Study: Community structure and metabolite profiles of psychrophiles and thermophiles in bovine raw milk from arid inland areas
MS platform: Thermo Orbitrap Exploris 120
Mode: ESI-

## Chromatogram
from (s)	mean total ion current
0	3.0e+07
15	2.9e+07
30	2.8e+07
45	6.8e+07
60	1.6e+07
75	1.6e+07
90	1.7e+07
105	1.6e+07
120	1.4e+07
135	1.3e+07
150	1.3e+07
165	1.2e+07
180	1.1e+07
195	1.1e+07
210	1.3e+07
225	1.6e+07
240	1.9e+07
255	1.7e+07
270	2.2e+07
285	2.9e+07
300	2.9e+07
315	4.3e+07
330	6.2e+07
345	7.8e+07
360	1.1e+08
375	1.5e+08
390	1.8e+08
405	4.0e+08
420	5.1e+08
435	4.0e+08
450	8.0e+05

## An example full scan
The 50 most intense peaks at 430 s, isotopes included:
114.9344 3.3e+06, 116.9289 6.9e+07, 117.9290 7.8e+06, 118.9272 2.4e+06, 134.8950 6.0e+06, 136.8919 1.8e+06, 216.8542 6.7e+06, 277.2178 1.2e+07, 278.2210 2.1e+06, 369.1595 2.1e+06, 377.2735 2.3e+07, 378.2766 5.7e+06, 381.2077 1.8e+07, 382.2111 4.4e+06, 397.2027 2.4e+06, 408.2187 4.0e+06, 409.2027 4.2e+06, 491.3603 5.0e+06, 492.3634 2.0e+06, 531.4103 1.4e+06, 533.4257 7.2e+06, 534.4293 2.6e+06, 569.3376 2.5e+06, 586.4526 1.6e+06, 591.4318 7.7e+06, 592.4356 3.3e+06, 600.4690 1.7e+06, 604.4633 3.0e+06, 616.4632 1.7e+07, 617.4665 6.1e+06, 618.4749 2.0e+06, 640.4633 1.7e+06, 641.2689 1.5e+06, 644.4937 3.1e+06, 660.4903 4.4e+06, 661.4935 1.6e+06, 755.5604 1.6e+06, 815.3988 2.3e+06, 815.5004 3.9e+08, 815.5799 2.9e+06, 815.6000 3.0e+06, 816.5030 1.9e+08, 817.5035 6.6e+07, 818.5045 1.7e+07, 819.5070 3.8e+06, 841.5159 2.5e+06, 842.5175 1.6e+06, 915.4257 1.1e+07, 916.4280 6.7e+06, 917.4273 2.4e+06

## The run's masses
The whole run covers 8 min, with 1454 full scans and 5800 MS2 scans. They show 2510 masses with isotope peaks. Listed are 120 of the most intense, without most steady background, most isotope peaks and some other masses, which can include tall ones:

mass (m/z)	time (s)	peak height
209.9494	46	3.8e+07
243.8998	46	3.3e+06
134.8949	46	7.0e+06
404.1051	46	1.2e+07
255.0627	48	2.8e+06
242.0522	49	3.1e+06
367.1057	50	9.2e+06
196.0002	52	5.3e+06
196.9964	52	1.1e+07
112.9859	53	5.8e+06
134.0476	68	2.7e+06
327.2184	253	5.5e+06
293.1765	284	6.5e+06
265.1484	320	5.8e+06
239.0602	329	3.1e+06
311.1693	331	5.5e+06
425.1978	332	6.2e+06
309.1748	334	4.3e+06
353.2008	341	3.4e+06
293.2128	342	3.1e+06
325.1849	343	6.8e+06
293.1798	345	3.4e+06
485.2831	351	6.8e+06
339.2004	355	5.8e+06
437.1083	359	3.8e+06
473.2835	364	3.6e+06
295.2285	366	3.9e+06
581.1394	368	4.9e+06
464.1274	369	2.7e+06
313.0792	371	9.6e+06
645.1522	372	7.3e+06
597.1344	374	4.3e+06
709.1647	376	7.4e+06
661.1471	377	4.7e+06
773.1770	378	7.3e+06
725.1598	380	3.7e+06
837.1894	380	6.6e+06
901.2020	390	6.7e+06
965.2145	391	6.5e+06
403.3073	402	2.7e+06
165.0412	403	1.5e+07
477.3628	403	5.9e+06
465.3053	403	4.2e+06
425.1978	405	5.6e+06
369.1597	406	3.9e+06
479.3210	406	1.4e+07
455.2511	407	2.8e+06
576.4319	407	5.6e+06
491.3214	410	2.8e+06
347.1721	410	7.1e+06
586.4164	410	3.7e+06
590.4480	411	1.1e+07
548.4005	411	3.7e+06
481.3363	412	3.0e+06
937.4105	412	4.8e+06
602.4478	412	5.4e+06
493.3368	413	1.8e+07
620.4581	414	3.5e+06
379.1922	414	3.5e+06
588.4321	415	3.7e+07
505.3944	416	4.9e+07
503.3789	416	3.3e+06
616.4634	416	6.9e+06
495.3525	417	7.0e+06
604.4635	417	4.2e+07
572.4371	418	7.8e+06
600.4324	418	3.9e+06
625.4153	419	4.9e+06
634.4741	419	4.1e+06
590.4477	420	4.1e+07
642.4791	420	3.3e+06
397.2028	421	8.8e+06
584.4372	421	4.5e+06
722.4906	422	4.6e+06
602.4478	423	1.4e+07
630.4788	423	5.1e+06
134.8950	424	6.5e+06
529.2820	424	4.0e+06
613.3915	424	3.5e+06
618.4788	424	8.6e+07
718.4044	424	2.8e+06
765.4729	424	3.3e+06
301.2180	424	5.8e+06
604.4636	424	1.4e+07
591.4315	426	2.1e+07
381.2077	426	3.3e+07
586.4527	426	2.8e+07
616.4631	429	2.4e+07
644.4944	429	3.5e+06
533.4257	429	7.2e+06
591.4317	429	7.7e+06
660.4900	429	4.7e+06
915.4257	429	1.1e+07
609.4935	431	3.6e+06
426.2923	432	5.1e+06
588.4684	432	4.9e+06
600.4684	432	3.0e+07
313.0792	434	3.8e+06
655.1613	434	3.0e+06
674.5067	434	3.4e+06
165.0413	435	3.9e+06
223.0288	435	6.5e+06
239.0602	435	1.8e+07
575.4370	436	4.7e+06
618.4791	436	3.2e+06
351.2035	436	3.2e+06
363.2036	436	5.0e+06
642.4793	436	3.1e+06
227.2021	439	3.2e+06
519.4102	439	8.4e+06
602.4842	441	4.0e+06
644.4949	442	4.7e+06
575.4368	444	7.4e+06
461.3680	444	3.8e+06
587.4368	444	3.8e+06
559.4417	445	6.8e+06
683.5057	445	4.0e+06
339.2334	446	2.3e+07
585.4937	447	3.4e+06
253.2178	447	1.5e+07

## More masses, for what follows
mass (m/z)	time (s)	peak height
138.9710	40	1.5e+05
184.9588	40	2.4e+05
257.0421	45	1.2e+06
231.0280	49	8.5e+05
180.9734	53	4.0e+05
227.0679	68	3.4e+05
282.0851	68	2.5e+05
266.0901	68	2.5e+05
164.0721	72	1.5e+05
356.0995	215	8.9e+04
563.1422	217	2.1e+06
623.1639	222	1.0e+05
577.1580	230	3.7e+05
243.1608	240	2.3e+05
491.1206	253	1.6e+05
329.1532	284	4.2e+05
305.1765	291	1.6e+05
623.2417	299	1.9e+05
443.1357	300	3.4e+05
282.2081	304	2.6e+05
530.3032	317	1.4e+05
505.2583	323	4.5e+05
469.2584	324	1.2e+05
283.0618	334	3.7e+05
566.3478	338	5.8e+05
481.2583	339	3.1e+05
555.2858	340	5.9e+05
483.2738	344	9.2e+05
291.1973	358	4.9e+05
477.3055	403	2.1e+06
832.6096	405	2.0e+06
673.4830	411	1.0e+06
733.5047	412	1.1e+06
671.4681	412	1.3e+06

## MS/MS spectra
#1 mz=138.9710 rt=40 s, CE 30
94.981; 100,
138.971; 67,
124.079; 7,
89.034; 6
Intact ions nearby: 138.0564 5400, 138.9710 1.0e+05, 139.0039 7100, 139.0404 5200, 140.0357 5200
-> Tentatively Sulfoacetic acid, O=C(O)CS(=O)(=O)O (C2H4O5S, [M-H]-). Likely class: Organic sulfonic acids and derivatives.
Peak formulas, by exact mass: 138.971 precursor; 94.981 CH3O3S- (CO2 lost)
Possible structures for C2H4O5S [M-H]- (probability): 0.54 Sulfoacetic acid, O=C(O)CS(=O)(=O)O; 0.46 none of these

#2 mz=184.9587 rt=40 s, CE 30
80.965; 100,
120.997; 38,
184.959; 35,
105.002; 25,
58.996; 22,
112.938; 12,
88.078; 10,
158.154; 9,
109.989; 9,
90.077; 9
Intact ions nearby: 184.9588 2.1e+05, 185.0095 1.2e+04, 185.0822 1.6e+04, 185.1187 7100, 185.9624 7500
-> Tentatively 2-sulfosulfanylpropanoic acid, CC(SS(=O)(=O)O)C(=O)O (C3H6O5S2, [M-H]-). Likely class: Carboxylic acids and derivatives.
Peak formulas, by exact mass: 184.959 precursor; 120.997 C3H5O3S- (O2S lost); 112.938 HO3S2- (C3H4O2 lost); 105.002 C3H5O2S- (SO3 lost); 80.965 HO3S-; 58.996 C2H3S-
Possible structures for C3H6O5S2 [M-H]- (probability): 0.55 2-sulfosulfanylpropanoic acid, CC(SS(=O)(=O)O)C(=O)O; 0.45 none of these

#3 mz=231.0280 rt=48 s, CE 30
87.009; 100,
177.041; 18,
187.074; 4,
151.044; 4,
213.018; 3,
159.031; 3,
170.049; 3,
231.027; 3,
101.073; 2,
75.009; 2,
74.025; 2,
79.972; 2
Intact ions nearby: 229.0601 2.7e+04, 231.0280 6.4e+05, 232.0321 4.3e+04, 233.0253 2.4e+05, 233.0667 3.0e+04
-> [M+Cl]- of C6H12O7; a weak lead is Gluconic acid, O=C(O)C(O)C(O)C(O)C(O)CO or something close to it.
Peak formulas, by exact mass: 231.027 precursor; 177.041 C6H9O6-; 87.009 C3H3O3-

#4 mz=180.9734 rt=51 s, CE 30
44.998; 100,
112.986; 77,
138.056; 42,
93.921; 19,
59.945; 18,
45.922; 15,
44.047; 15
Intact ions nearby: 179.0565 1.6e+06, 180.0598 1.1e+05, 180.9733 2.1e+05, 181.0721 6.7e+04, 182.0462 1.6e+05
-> Likely Trifluoroacetic acid, O=C(O)C(F)(F)F (C2HF3O2, [M-H+HCOONa]-). This ion alone may not settle the call.
Peak formulas, by exact mass: 112.986 C2F3O2- (CHNaO2 lost); 44.998 CHO2-

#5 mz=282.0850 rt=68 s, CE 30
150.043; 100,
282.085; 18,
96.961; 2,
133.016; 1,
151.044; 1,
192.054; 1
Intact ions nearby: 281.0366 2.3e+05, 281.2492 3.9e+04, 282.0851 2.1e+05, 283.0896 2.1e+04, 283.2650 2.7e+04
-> Tentatively Guanosine, Nc1nc2c(ncn2C2OC(CO)C(O)C2O)c(=O)[nH]1 (C10H13N5O5, [M-H]-). Likely class: Purine nucleosides.
Peak formulas, by exact mass: 282.085 precursor; 150.043 C5H4N5O-
Possible structures for C10H13N5O5 [M-H]- (probability): 0.65 Guanosine, Nc1nc2c(ncn2C2OC(CO)C(O)C2O)c(=O)[nH]1; 0.06 Crotonoside, Nc1nc(O)nc2c1ncn2C1OC(CO)C(O)C1O; 0.29 none of these

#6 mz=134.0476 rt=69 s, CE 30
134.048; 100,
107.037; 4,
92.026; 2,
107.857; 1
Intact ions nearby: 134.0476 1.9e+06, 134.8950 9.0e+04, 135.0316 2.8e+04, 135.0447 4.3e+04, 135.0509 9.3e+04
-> Tentatively Adenine, Nc1nc[nH]c2ncnc1-2 (C5H5N5, [M-H]-).
Peak formulas, by exact mass: 134.048 precursor; 107.037 C4H3N4- (HCN lost); 92.026 C4H2N3- (CH2N2 lost)
Possible structures for C5H5N5 [M-H]- (probability): 0.60 Adenine, Nc1nc[nH]c2ncnc1-2; 0.15 1H-Pyrazolo[3,4-d]pyrimidin-4-amine, Nc1ncnc2[nH]ncc12; 0.25 none of these

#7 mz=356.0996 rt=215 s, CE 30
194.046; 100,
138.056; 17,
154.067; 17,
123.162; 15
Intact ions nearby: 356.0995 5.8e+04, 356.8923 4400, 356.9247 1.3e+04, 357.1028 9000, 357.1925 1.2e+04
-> [M-H]- of C15H19NO9; probably HMBOA + O-Hex, COc1ccc2c(c1)OC(OC1OC(CO)C(O)C(O)C1O)C(=O)N2 or a near isomer.
Peak formulas, by exact mass: 194.046 C9H8NO4-; 154.067 C11H8N-; 138.056 C7H8NO2-
Possible structures for C15H19NO9 [M-H]- (probability): 0.47 HMBOA + O-Hex, COc1ccc2c(c1)OC(OC1OC(CO)C(O)C(O)C1O)C(=O)N2; 0.53 none of these

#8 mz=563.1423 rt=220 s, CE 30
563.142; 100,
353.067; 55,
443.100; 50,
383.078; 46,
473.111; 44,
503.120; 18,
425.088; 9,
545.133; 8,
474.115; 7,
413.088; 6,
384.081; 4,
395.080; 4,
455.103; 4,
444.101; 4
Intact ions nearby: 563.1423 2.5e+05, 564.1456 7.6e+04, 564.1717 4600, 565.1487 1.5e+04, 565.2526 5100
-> Neutral formula C26H28O14 ([M-H]-); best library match Isoschaftoside, SMILES O=c1cc(-c2ccc(O)cc2)oc2c(C3OC(CO)C(O)C(O)C3O)c(O)c(C3OCC(O)C(O)C3O)c(O)c12. The isomer Schaftoside (O=c1cc(-c2ccc(O)cc2)oc2c(C3OCC(O)C(O)C3O)c(O)c(C3OC(CO)C(O)C(O)C3O)c(O)c12) fits about as well. Class: Phenylpropanoids and polyketides / Flavonoids.
Peak formulas, by exact mass: 563.142 precursor; 545.133 C26H25O13- (H2O lost); 503.120 C24H23O12- (C2H4O2 lost); 473.111 C23H21O11- (C3H6O3 lost); 443.100 C22H19O10-; 425.088 C22H17O9-; 413.088 C21H17O9-; 383.078 C20H15O8-; 353.067 C19H13O7-

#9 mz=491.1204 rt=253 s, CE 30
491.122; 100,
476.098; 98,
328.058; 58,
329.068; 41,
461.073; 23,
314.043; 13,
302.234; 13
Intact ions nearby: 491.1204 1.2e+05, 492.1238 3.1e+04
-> [M-H]- of C23H24O12; probably jaceoside, COc1cc(-c2cc(=O)c3c(O)c(OC)c(OC4OC(CO)C(O)C(O)C4O)cc3o2)ccc1O or a near isomer.
Peak formulas, by exact mass: 491.122 precursor; 476.098 C22H20O12-•; 461.073 C21H17O12- (C2H6 lost); 329.068 C17H13O7-; 314.043 C16H10O7-•

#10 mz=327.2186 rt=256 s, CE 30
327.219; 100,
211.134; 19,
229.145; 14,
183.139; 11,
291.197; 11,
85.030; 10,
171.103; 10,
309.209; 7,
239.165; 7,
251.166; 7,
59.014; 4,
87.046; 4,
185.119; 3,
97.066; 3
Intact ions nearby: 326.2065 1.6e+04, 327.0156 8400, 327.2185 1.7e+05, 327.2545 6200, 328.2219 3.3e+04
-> C18H32O5, [M-H]-: FA 18:2;O3 or an isomer (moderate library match). Compound class: fatty acid.
Peak formulas, by exact mass: 327.219 precursor; 291.197 C18H27O3- (2 H2O lost); 229.145 C12H21O4- (C6H10O lost); 211.134 C12H19O3-; 185.119 C10H17O3-; 183.139 C11H19O2-; 171.103 C9H15O3-; 97.066 C6H9O-; 85.030 C4H5O2-

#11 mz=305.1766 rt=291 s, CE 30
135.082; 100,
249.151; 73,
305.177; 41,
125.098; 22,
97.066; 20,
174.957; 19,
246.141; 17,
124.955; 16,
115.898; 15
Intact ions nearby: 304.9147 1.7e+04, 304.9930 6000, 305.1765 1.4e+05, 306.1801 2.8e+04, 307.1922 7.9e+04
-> Tentatively the lipid FA 18:5;O2 (C18H26O4, [M-H]-).
Peak formulas, by exact mass: 305.177 precursor; 249.151 C15H21O3- (C3H4O lost); 135.082 C9H11O-; 125.098 C8H13O-; 97.066 C6H9O-

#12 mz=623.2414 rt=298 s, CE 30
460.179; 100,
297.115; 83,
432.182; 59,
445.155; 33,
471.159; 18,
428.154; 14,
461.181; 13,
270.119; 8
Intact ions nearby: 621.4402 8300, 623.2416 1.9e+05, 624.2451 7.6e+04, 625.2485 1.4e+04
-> [M-H]- of C36H36N2O8; probably Grossamide or its isomer, COc1cc(C2Oc3c(OC)cc(C=CC(=O)NCCc4ccc(O)cc4)cc3C2C(=O)NCCc2ccc(O)cc2)ccc1O or a near isomer.
Peak formulas, by exact mass: 471.159 C27H23N2O6-; 460.179 C27H26NO6-; 445.155 C26H23NO6-•; 432.182 C26H26NO5-; 428.154 C29H20N2O2-•; 297.115 C18H17O4-

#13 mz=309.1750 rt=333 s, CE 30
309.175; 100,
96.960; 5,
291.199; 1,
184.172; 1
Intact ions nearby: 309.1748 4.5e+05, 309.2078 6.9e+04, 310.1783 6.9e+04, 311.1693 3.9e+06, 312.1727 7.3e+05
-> [M-H]- of C14H30O5S; probably C12-ae1s (tentative), CCCCCCCCCCCCOCCOS(=O)(=O)O or a near isomer. Likely class: Organic sulfuric acids and derivatives. A better scan would help confirm this.
Peak formulas, by exact mass: 309.175 precursor; 96.960 HO4S-

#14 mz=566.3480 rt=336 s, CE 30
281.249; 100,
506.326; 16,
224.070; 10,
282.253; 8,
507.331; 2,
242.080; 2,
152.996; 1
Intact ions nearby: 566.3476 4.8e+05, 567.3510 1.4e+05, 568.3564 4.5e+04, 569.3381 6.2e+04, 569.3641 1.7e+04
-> Lipid: LPC 18:1 (C26H52NO7P, [M+HCOO]-). Double-bond position and branching are not determined.
Peak formulas, by exact mass: 506.326 C25H49NO7P- (C2H4O2 lost); 281.249 C18H33O2-; 224.070 C7H15NO5P-

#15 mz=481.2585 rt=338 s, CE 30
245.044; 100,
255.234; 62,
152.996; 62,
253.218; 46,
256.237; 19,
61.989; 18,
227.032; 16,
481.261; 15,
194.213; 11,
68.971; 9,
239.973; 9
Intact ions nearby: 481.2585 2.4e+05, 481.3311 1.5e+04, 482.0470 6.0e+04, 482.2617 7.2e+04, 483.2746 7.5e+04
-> Level 3: LPG 16:1 | C22H43O9P | [M-H]-. The chain is known only by its carbons and double bonds.
Peak formulas, by exact mass: 481.261 precursor; 255.234 C16H31O2-; 253.218 C16H29O2-; 245.044 C6H14O8P-; 227.032 C6H12O7P-; 152.996 C3H6O5P-

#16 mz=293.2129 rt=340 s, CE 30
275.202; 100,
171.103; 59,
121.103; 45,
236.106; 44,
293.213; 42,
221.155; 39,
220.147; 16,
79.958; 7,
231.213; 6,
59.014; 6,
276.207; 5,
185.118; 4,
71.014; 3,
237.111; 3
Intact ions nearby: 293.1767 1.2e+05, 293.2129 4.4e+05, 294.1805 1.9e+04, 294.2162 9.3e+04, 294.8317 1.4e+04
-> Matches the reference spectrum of FA 18:3;O: C18H30O3, ion [M-H]-. Belongs to fatty acid.
Peak formulas, by exact mass: 293.213 precursor; 275.202 C18H27O2- (H2O lost); 231.213 C17H27- (CH2O3 lost); 221.155 C14H21O2- (C4H8O lost); 220.147 C14H20O2-•; 185.118 C10H17O3-; 171.103 C9H15O3-; 121.103 C9H13-

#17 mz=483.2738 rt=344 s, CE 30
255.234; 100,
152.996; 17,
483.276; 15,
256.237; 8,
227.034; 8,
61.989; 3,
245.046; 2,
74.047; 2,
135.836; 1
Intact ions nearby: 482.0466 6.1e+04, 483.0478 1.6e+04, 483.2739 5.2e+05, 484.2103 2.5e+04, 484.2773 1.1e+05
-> Lipid: LPG 16:0 (C22H45O9P, [M-H]-).
Peak formulas, by exact mass: 483.276 precursor; 255.234 C16H31O2-; 227.034 C6H12O7P-; 152.996 C3H6O5P-

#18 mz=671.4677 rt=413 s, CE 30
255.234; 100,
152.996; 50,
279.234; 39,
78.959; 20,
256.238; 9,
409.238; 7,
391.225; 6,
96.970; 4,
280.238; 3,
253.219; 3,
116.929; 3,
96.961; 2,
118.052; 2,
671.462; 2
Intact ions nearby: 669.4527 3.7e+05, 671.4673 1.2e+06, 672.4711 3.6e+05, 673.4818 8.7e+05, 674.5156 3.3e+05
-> PA 16:0_18:2, C37H69O8P, [M-H]-; phosphatidic acid by its class-specific fragments.
Peak formulas, by exact mass: 671.462 precursor; 409.238 C19H38O7P-; 391.225 C19H36O6P-; 279.234 C18H31O2-; 255.234 C16H31O2-; 152.996 C3H6O5P-; 78.959 O3P-

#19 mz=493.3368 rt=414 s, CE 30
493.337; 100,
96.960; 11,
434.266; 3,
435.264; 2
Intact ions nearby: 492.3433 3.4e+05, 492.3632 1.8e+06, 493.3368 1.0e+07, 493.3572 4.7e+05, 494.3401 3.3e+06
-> [M-H]- of C29H50O4S; probably beta-Sitosteryl sulfate, CCC(CCC(C)C1CCC2C3CC=C4CC(OS(=O)(=O)O)CCC4(C)C3CCC12C)C(C)C or a near isomer. Likely class: Steroids and steroid derivatives.
Peak formulas, by exact mass: 493.337 precursor; 96.960 HO4S-
Possible structures for C29H50O4S [M-H]- (probability): 0.40 beta-Sitosteryl sulfate, CCC(CCC(C)C1CCC2C3CC=C4CC(OS(=O)(=O)O)CCC4(C)C3CCC12C)C(C)C; 0.13 CCC(CCC(C)C1CCC2C3=CCC4CC(OS(=O)(=O)O)CCC4(C)C3CCC21C)C(C)C; 0.07 CC(C)CCCC(C)C1CCC2(C)C3CC=C4CC(OS(=O)(=O)O)CCC4(C)C3(C)CCC12C; 0.05 CCC(CCC(C)C1CCC2C3C=CC4CC(OS(=O)(=O)O)CCC4(C)C3CCC12C)C(C)C; 0.35 none of these

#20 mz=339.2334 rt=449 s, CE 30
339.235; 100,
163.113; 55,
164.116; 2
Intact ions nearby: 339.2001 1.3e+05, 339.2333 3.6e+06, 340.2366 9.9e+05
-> Likely 2,2`-Methylenebis(6-tert-butyl-p-cresol), Cc1cc(Cc2cc(C)cc(C(C)(C)C)c2O)c(O)c(C(C)(C)C)c1 (C23H32O2, [M-H]-). Likely class: Benzene and substituted derivatives.
Peak formulas, by exact mass: 339.235 precursor; 163.113 C11H15O- from *c1cc(C)cc(C(C)(C)C)c1O
Possible structures for C23H32O2 [M-H]- (probability): 0.88 2,2`-Methylenebis(6-tert-butyl-p-cresol), Cc1cc(Cc2cc(C)cc(C(C)(C)C)c2O)c(O)c(C(C)(C)C)c1; 0.12 none of these

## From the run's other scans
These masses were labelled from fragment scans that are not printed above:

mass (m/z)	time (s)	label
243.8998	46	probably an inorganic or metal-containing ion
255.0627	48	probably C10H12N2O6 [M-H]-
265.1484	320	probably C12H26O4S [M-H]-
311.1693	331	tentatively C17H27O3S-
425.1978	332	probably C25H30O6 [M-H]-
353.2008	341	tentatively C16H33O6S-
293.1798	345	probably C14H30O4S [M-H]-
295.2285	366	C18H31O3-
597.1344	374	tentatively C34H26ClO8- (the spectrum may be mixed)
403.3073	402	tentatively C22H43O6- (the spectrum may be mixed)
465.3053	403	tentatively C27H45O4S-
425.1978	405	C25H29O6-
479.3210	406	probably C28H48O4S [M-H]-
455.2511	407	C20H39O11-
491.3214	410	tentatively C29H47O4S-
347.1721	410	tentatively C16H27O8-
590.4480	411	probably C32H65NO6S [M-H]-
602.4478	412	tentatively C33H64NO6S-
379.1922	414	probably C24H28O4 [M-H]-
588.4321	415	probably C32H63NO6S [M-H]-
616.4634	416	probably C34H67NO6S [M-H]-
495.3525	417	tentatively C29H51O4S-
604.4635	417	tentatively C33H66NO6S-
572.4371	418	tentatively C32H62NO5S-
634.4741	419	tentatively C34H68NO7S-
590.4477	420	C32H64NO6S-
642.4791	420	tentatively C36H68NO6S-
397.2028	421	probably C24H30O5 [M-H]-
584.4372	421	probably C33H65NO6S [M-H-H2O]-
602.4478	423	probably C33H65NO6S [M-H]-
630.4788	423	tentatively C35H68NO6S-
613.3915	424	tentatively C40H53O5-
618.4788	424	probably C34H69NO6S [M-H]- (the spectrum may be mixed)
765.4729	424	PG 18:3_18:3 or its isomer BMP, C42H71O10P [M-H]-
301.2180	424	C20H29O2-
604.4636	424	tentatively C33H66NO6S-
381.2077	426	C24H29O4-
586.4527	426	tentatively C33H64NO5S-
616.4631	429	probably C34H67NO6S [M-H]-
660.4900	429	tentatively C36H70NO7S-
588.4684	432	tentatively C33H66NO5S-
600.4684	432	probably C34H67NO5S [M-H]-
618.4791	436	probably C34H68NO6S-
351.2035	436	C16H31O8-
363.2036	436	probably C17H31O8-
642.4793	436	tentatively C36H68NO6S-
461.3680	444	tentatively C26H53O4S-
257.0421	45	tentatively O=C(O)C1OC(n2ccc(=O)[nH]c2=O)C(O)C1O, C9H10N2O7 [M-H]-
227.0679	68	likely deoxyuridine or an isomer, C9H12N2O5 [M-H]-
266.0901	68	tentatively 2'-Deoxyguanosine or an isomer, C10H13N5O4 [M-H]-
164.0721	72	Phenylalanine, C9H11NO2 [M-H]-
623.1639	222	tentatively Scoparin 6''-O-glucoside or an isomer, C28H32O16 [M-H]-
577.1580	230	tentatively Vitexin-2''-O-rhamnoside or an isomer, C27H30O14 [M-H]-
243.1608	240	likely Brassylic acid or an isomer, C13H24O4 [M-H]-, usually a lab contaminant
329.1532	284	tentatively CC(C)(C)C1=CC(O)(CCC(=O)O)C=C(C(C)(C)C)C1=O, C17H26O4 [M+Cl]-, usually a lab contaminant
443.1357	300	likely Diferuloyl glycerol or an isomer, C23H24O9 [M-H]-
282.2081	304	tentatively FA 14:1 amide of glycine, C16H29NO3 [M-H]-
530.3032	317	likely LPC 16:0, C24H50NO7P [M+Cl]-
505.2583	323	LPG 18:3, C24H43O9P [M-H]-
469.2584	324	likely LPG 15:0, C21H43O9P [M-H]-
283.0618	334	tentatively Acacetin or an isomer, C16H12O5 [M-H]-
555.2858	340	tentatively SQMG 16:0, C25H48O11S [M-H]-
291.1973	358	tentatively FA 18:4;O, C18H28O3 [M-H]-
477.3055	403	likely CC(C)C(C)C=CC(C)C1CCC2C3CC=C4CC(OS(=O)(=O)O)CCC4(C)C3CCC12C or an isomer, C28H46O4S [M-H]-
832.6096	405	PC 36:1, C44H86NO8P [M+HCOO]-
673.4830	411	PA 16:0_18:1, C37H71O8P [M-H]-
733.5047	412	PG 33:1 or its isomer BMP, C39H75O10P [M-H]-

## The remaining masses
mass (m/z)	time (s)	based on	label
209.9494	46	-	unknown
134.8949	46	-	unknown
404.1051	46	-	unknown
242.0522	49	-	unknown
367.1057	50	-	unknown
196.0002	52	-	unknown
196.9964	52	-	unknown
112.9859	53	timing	probably [M-H]- of the molecule that gives 180.9734 (likely Trifluoroacetic acid), usually a lab contaminant
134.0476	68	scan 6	tentatively Adenine, C5H5N5 [M-H]-
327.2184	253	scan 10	tentatively FA 18:2;O3 or an isomer, C18H32O5 [M-H]-
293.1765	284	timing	probably [M-H]- of the molecule that gives 329.1532 (tentatively CC(C)(C)C1=CC(O)(CCC(=O)O)C=C(C(C)(C)C)C1=O), usually a lab contaminant
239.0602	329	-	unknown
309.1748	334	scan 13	likely C12-ae1s (tentative) or an isomer, C14H30O5S [M-H]-, usually a lab contaminant
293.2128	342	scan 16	putatively FA 18:3;O, C18H30O3 [M-H]-
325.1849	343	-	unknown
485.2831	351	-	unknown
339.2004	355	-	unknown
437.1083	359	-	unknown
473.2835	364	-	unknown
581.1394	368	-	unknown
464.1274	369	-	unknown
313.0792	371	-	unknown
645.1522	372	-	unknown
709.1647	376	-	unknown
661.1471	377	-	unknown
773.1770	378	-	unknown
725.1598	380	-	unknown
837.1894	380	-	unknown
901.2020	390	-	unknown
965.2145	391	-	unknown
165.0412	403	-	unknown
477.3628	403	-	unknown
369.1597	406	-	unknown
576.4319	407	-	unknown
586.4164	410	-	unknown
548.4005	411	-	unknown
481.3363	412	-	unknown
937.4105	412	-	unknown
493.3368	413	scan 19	likely beta-Sitosteryl sulfate or an isomer, C29H50O4S [M-H]-
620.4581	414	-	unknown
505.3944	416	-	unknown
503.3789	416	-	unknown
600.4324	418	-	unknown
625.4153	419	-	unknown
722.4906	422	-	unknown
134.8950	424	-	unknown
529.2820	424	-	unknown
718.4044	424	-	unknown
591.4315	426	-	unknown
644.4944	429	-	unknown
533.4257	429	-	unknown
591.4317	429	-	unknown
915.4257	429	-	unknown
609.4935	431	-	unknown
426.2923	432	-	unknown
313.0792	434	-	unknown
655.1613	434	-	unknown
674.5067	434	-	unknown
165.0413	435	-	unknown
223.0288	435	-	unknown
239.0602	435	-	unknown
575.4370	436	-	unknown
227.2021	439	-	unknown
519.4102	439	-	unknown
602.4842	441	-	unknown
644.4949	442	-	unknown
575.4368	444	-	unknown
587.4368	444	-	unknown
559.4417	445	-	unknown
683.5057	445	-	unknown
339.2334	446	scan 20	likely 2,2`-Methylenebis(6-tert-butyl-p-cresol), C23H32O2 [M-H]-, usually a lab contaminant
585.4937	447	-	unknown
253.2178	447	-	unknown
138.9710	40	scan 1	tentatively Sulfoacetic acid, C2H4O5S [M-H]-
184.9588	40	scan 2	tentatively 2-sulfosulfanylpropanoic acid, C3H6O5S2 [M-H]-
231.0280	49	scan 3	tentatively Gluconic acid or an isomer, C6H12O7 [M+Cl]-
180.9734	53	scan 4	likely Trifluoroacetic acid, C2HF3O2 [M-H+HCOONa]-, usually a lab contaminant
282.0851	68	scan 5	tentatively Guanosine, C10H13N5O5 [M-H]-
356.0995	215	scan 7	likely HMBOA + O-Hex or an isomer, C15H19NO9 [M-H]-
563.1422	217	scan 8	putatively Isoschaftoside or an isomer, C26H28O14 [M-H]-
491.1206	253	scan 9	likely jaceoside or an isomer, C23H24O12 [M-H]-
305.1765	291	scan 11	tentatively FA 18:5;O2, C18H26O4 [M-H]-
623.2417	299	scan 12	likely Grossamide or its isomer, C36H36N2O8 [M-H]-
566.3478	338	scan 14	LPC 18:1, C26H52NO7P [M+HCOO]-
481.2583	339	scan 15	LPG 16:1, C22H43O9P [M-H]-
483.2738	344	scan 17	LPG 16:0, C22H45O9P [M-H]-
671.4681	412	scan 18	PA 16:0_18:2, C37H69O8P [M-H]-

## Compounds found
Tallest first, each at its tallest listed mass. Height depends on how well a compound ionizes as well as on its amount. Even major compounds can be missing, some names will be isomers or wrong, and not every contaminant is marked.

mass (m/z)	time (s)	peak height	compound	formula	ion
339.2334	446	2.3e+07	likely 2,2`-Methylenebis(6-tert-butyl-p-cresol), usually a lab contaminant	C23H32O2	[M-H]-
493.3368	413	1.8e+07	likely beta-Sitosteryl sulfate or an isomer	C29H50O4S	[M-H]-
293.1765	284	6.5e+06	tentatively CC(C)(C)C1=CC(O)(CCC(=O)O)C=C(C(C)(C)C)C1=O, usually a lab contaminant	C17H26O4	probably [M-H]-
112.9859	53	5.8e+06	likely Trifluoroacetic acid, usually a lab contaminant	C2HF3O2	probably [M-H]-
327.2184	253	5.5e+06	tentatively FA 18:2;O3 or an isomer	C18H32O5	[M-H]-
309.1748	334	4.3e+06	likely C12-ae1s (tentative) or an isomer, usually a lab contaminant	C14H30O5S	[M-H]-
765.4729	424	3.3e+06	PG 18:3_18:3 or its isomer BMP	C42H71O10P	[M-H]-
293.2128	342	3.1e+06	putatively FA 18:3;O	C18H30O3	[M-H]-
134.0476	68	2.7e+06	tentatively Adenine	C5H5N5	[M-H]-
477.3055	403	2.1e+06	likely CC(C)C(C)C=CC(C)C1CCC2C3CC=C4CC(OS(=O)(=O)O)CCC4(C)C3CCC12C or an isomer	C28H46O4S	[M-H]-
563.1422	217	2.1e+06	putatively Isoschaftoside or an isomer	C26H28O14	[M-H]-
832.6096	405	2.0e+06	PC 36:1	C44H86NO8P	[M+HCOO]-
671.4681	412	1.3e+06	PA 16:0_18:2	C37H69O8P	[M-H]-
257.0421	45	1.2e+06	tentatively O=C(O)C1OC(n2ccc(=O)[nH]c2=O)C(O)C1O	C9H10N2O7	[M-H]-
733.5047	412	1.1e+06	PG 33:1 or its isomer BMP	C39H75O10P	[M-H]-
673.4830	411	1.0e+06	PA 16:0_18:1	C37H71O8P	[M-H]-
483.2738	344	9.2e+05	LPG 16:0	C22H45O9P	[M-H]-
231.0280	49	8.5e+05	tentatively Gluconic acid or an isomer	C6H12O7	[M+Cl]-
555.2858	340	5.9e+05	tentatively SQMG 16:0	C25H48O11S	[M-H]-
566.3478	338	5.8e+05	LPC 18:1	C26H52NO7P	[M+HCOO]-
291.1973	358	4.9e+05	tentatively FA 18:4;O	C18H28O3	[M-H]-
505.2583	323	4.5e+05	LPG 18:3	C24H43O9P	[M-H]-
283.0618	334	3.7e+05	tentatively Acacetin or an isomer	C16H12O5	[M-H]-
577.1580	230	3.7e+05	tentatively Vitexin-2''-O-rhamnoside or an isomer	C27H30O14	[M-H]-
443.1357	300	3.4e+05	likely Diferuloyl glycerol or an isomer	C23H24O9	[M-H]-
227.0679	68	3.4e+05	likely deoxyuridine or an isomer	C9H12N2O5	[M-H]-
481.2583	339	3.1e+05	LPG 16:1	C22H43O9P	[M-H]-
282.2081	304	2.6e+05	tentatively FA 14:1 amide of glycine	C16H29NO3	[M-H]-
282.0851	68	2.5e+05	tentatively Guanosine	C10H13N5O5	[M-H]-
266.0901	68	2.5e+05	tentatively 2'-Deoxyguanosine or an isomer	C10H13N5O4	[M-H]-
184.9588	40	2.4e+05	tentatively 2-sulfosulfanylpropanoic acid	C3H6O5S2	[M-H]-
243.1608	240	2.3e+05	likely Brassylic acid or an isomer, usually a lab contaminant	C13H24O4	[M-H]-
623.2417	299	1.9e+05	likely Grossamide or its isomer	C36H36N2O8	[M-H]-
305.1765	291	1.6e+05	tentatively FA 18:5;O2	C18H26O4	[M-H]-
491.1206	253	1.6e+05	likely jaceoside or an isomer	C23H24O12	[M-H]-
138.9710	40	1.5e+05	tentatively Sulfoacetic acid	C2H4O5S	[M-H]-
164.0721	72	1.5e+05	Phenylalanine	C9H11NO2	[M-H]-
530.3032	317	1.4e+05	likely LPC 16:0	C24H50NO7P	[M+Cl]-
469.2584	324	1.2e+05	likely LPG 15:0	C21H43O9P	[M-H]-
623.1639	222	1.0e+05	tentatively Scoparin 6''-O-glucoside or an isomer	C28H32O16	[M-H]-
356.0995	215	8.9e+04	likely HMBOA + O-Hex or an isomer	C15H19NO9	[M-H]-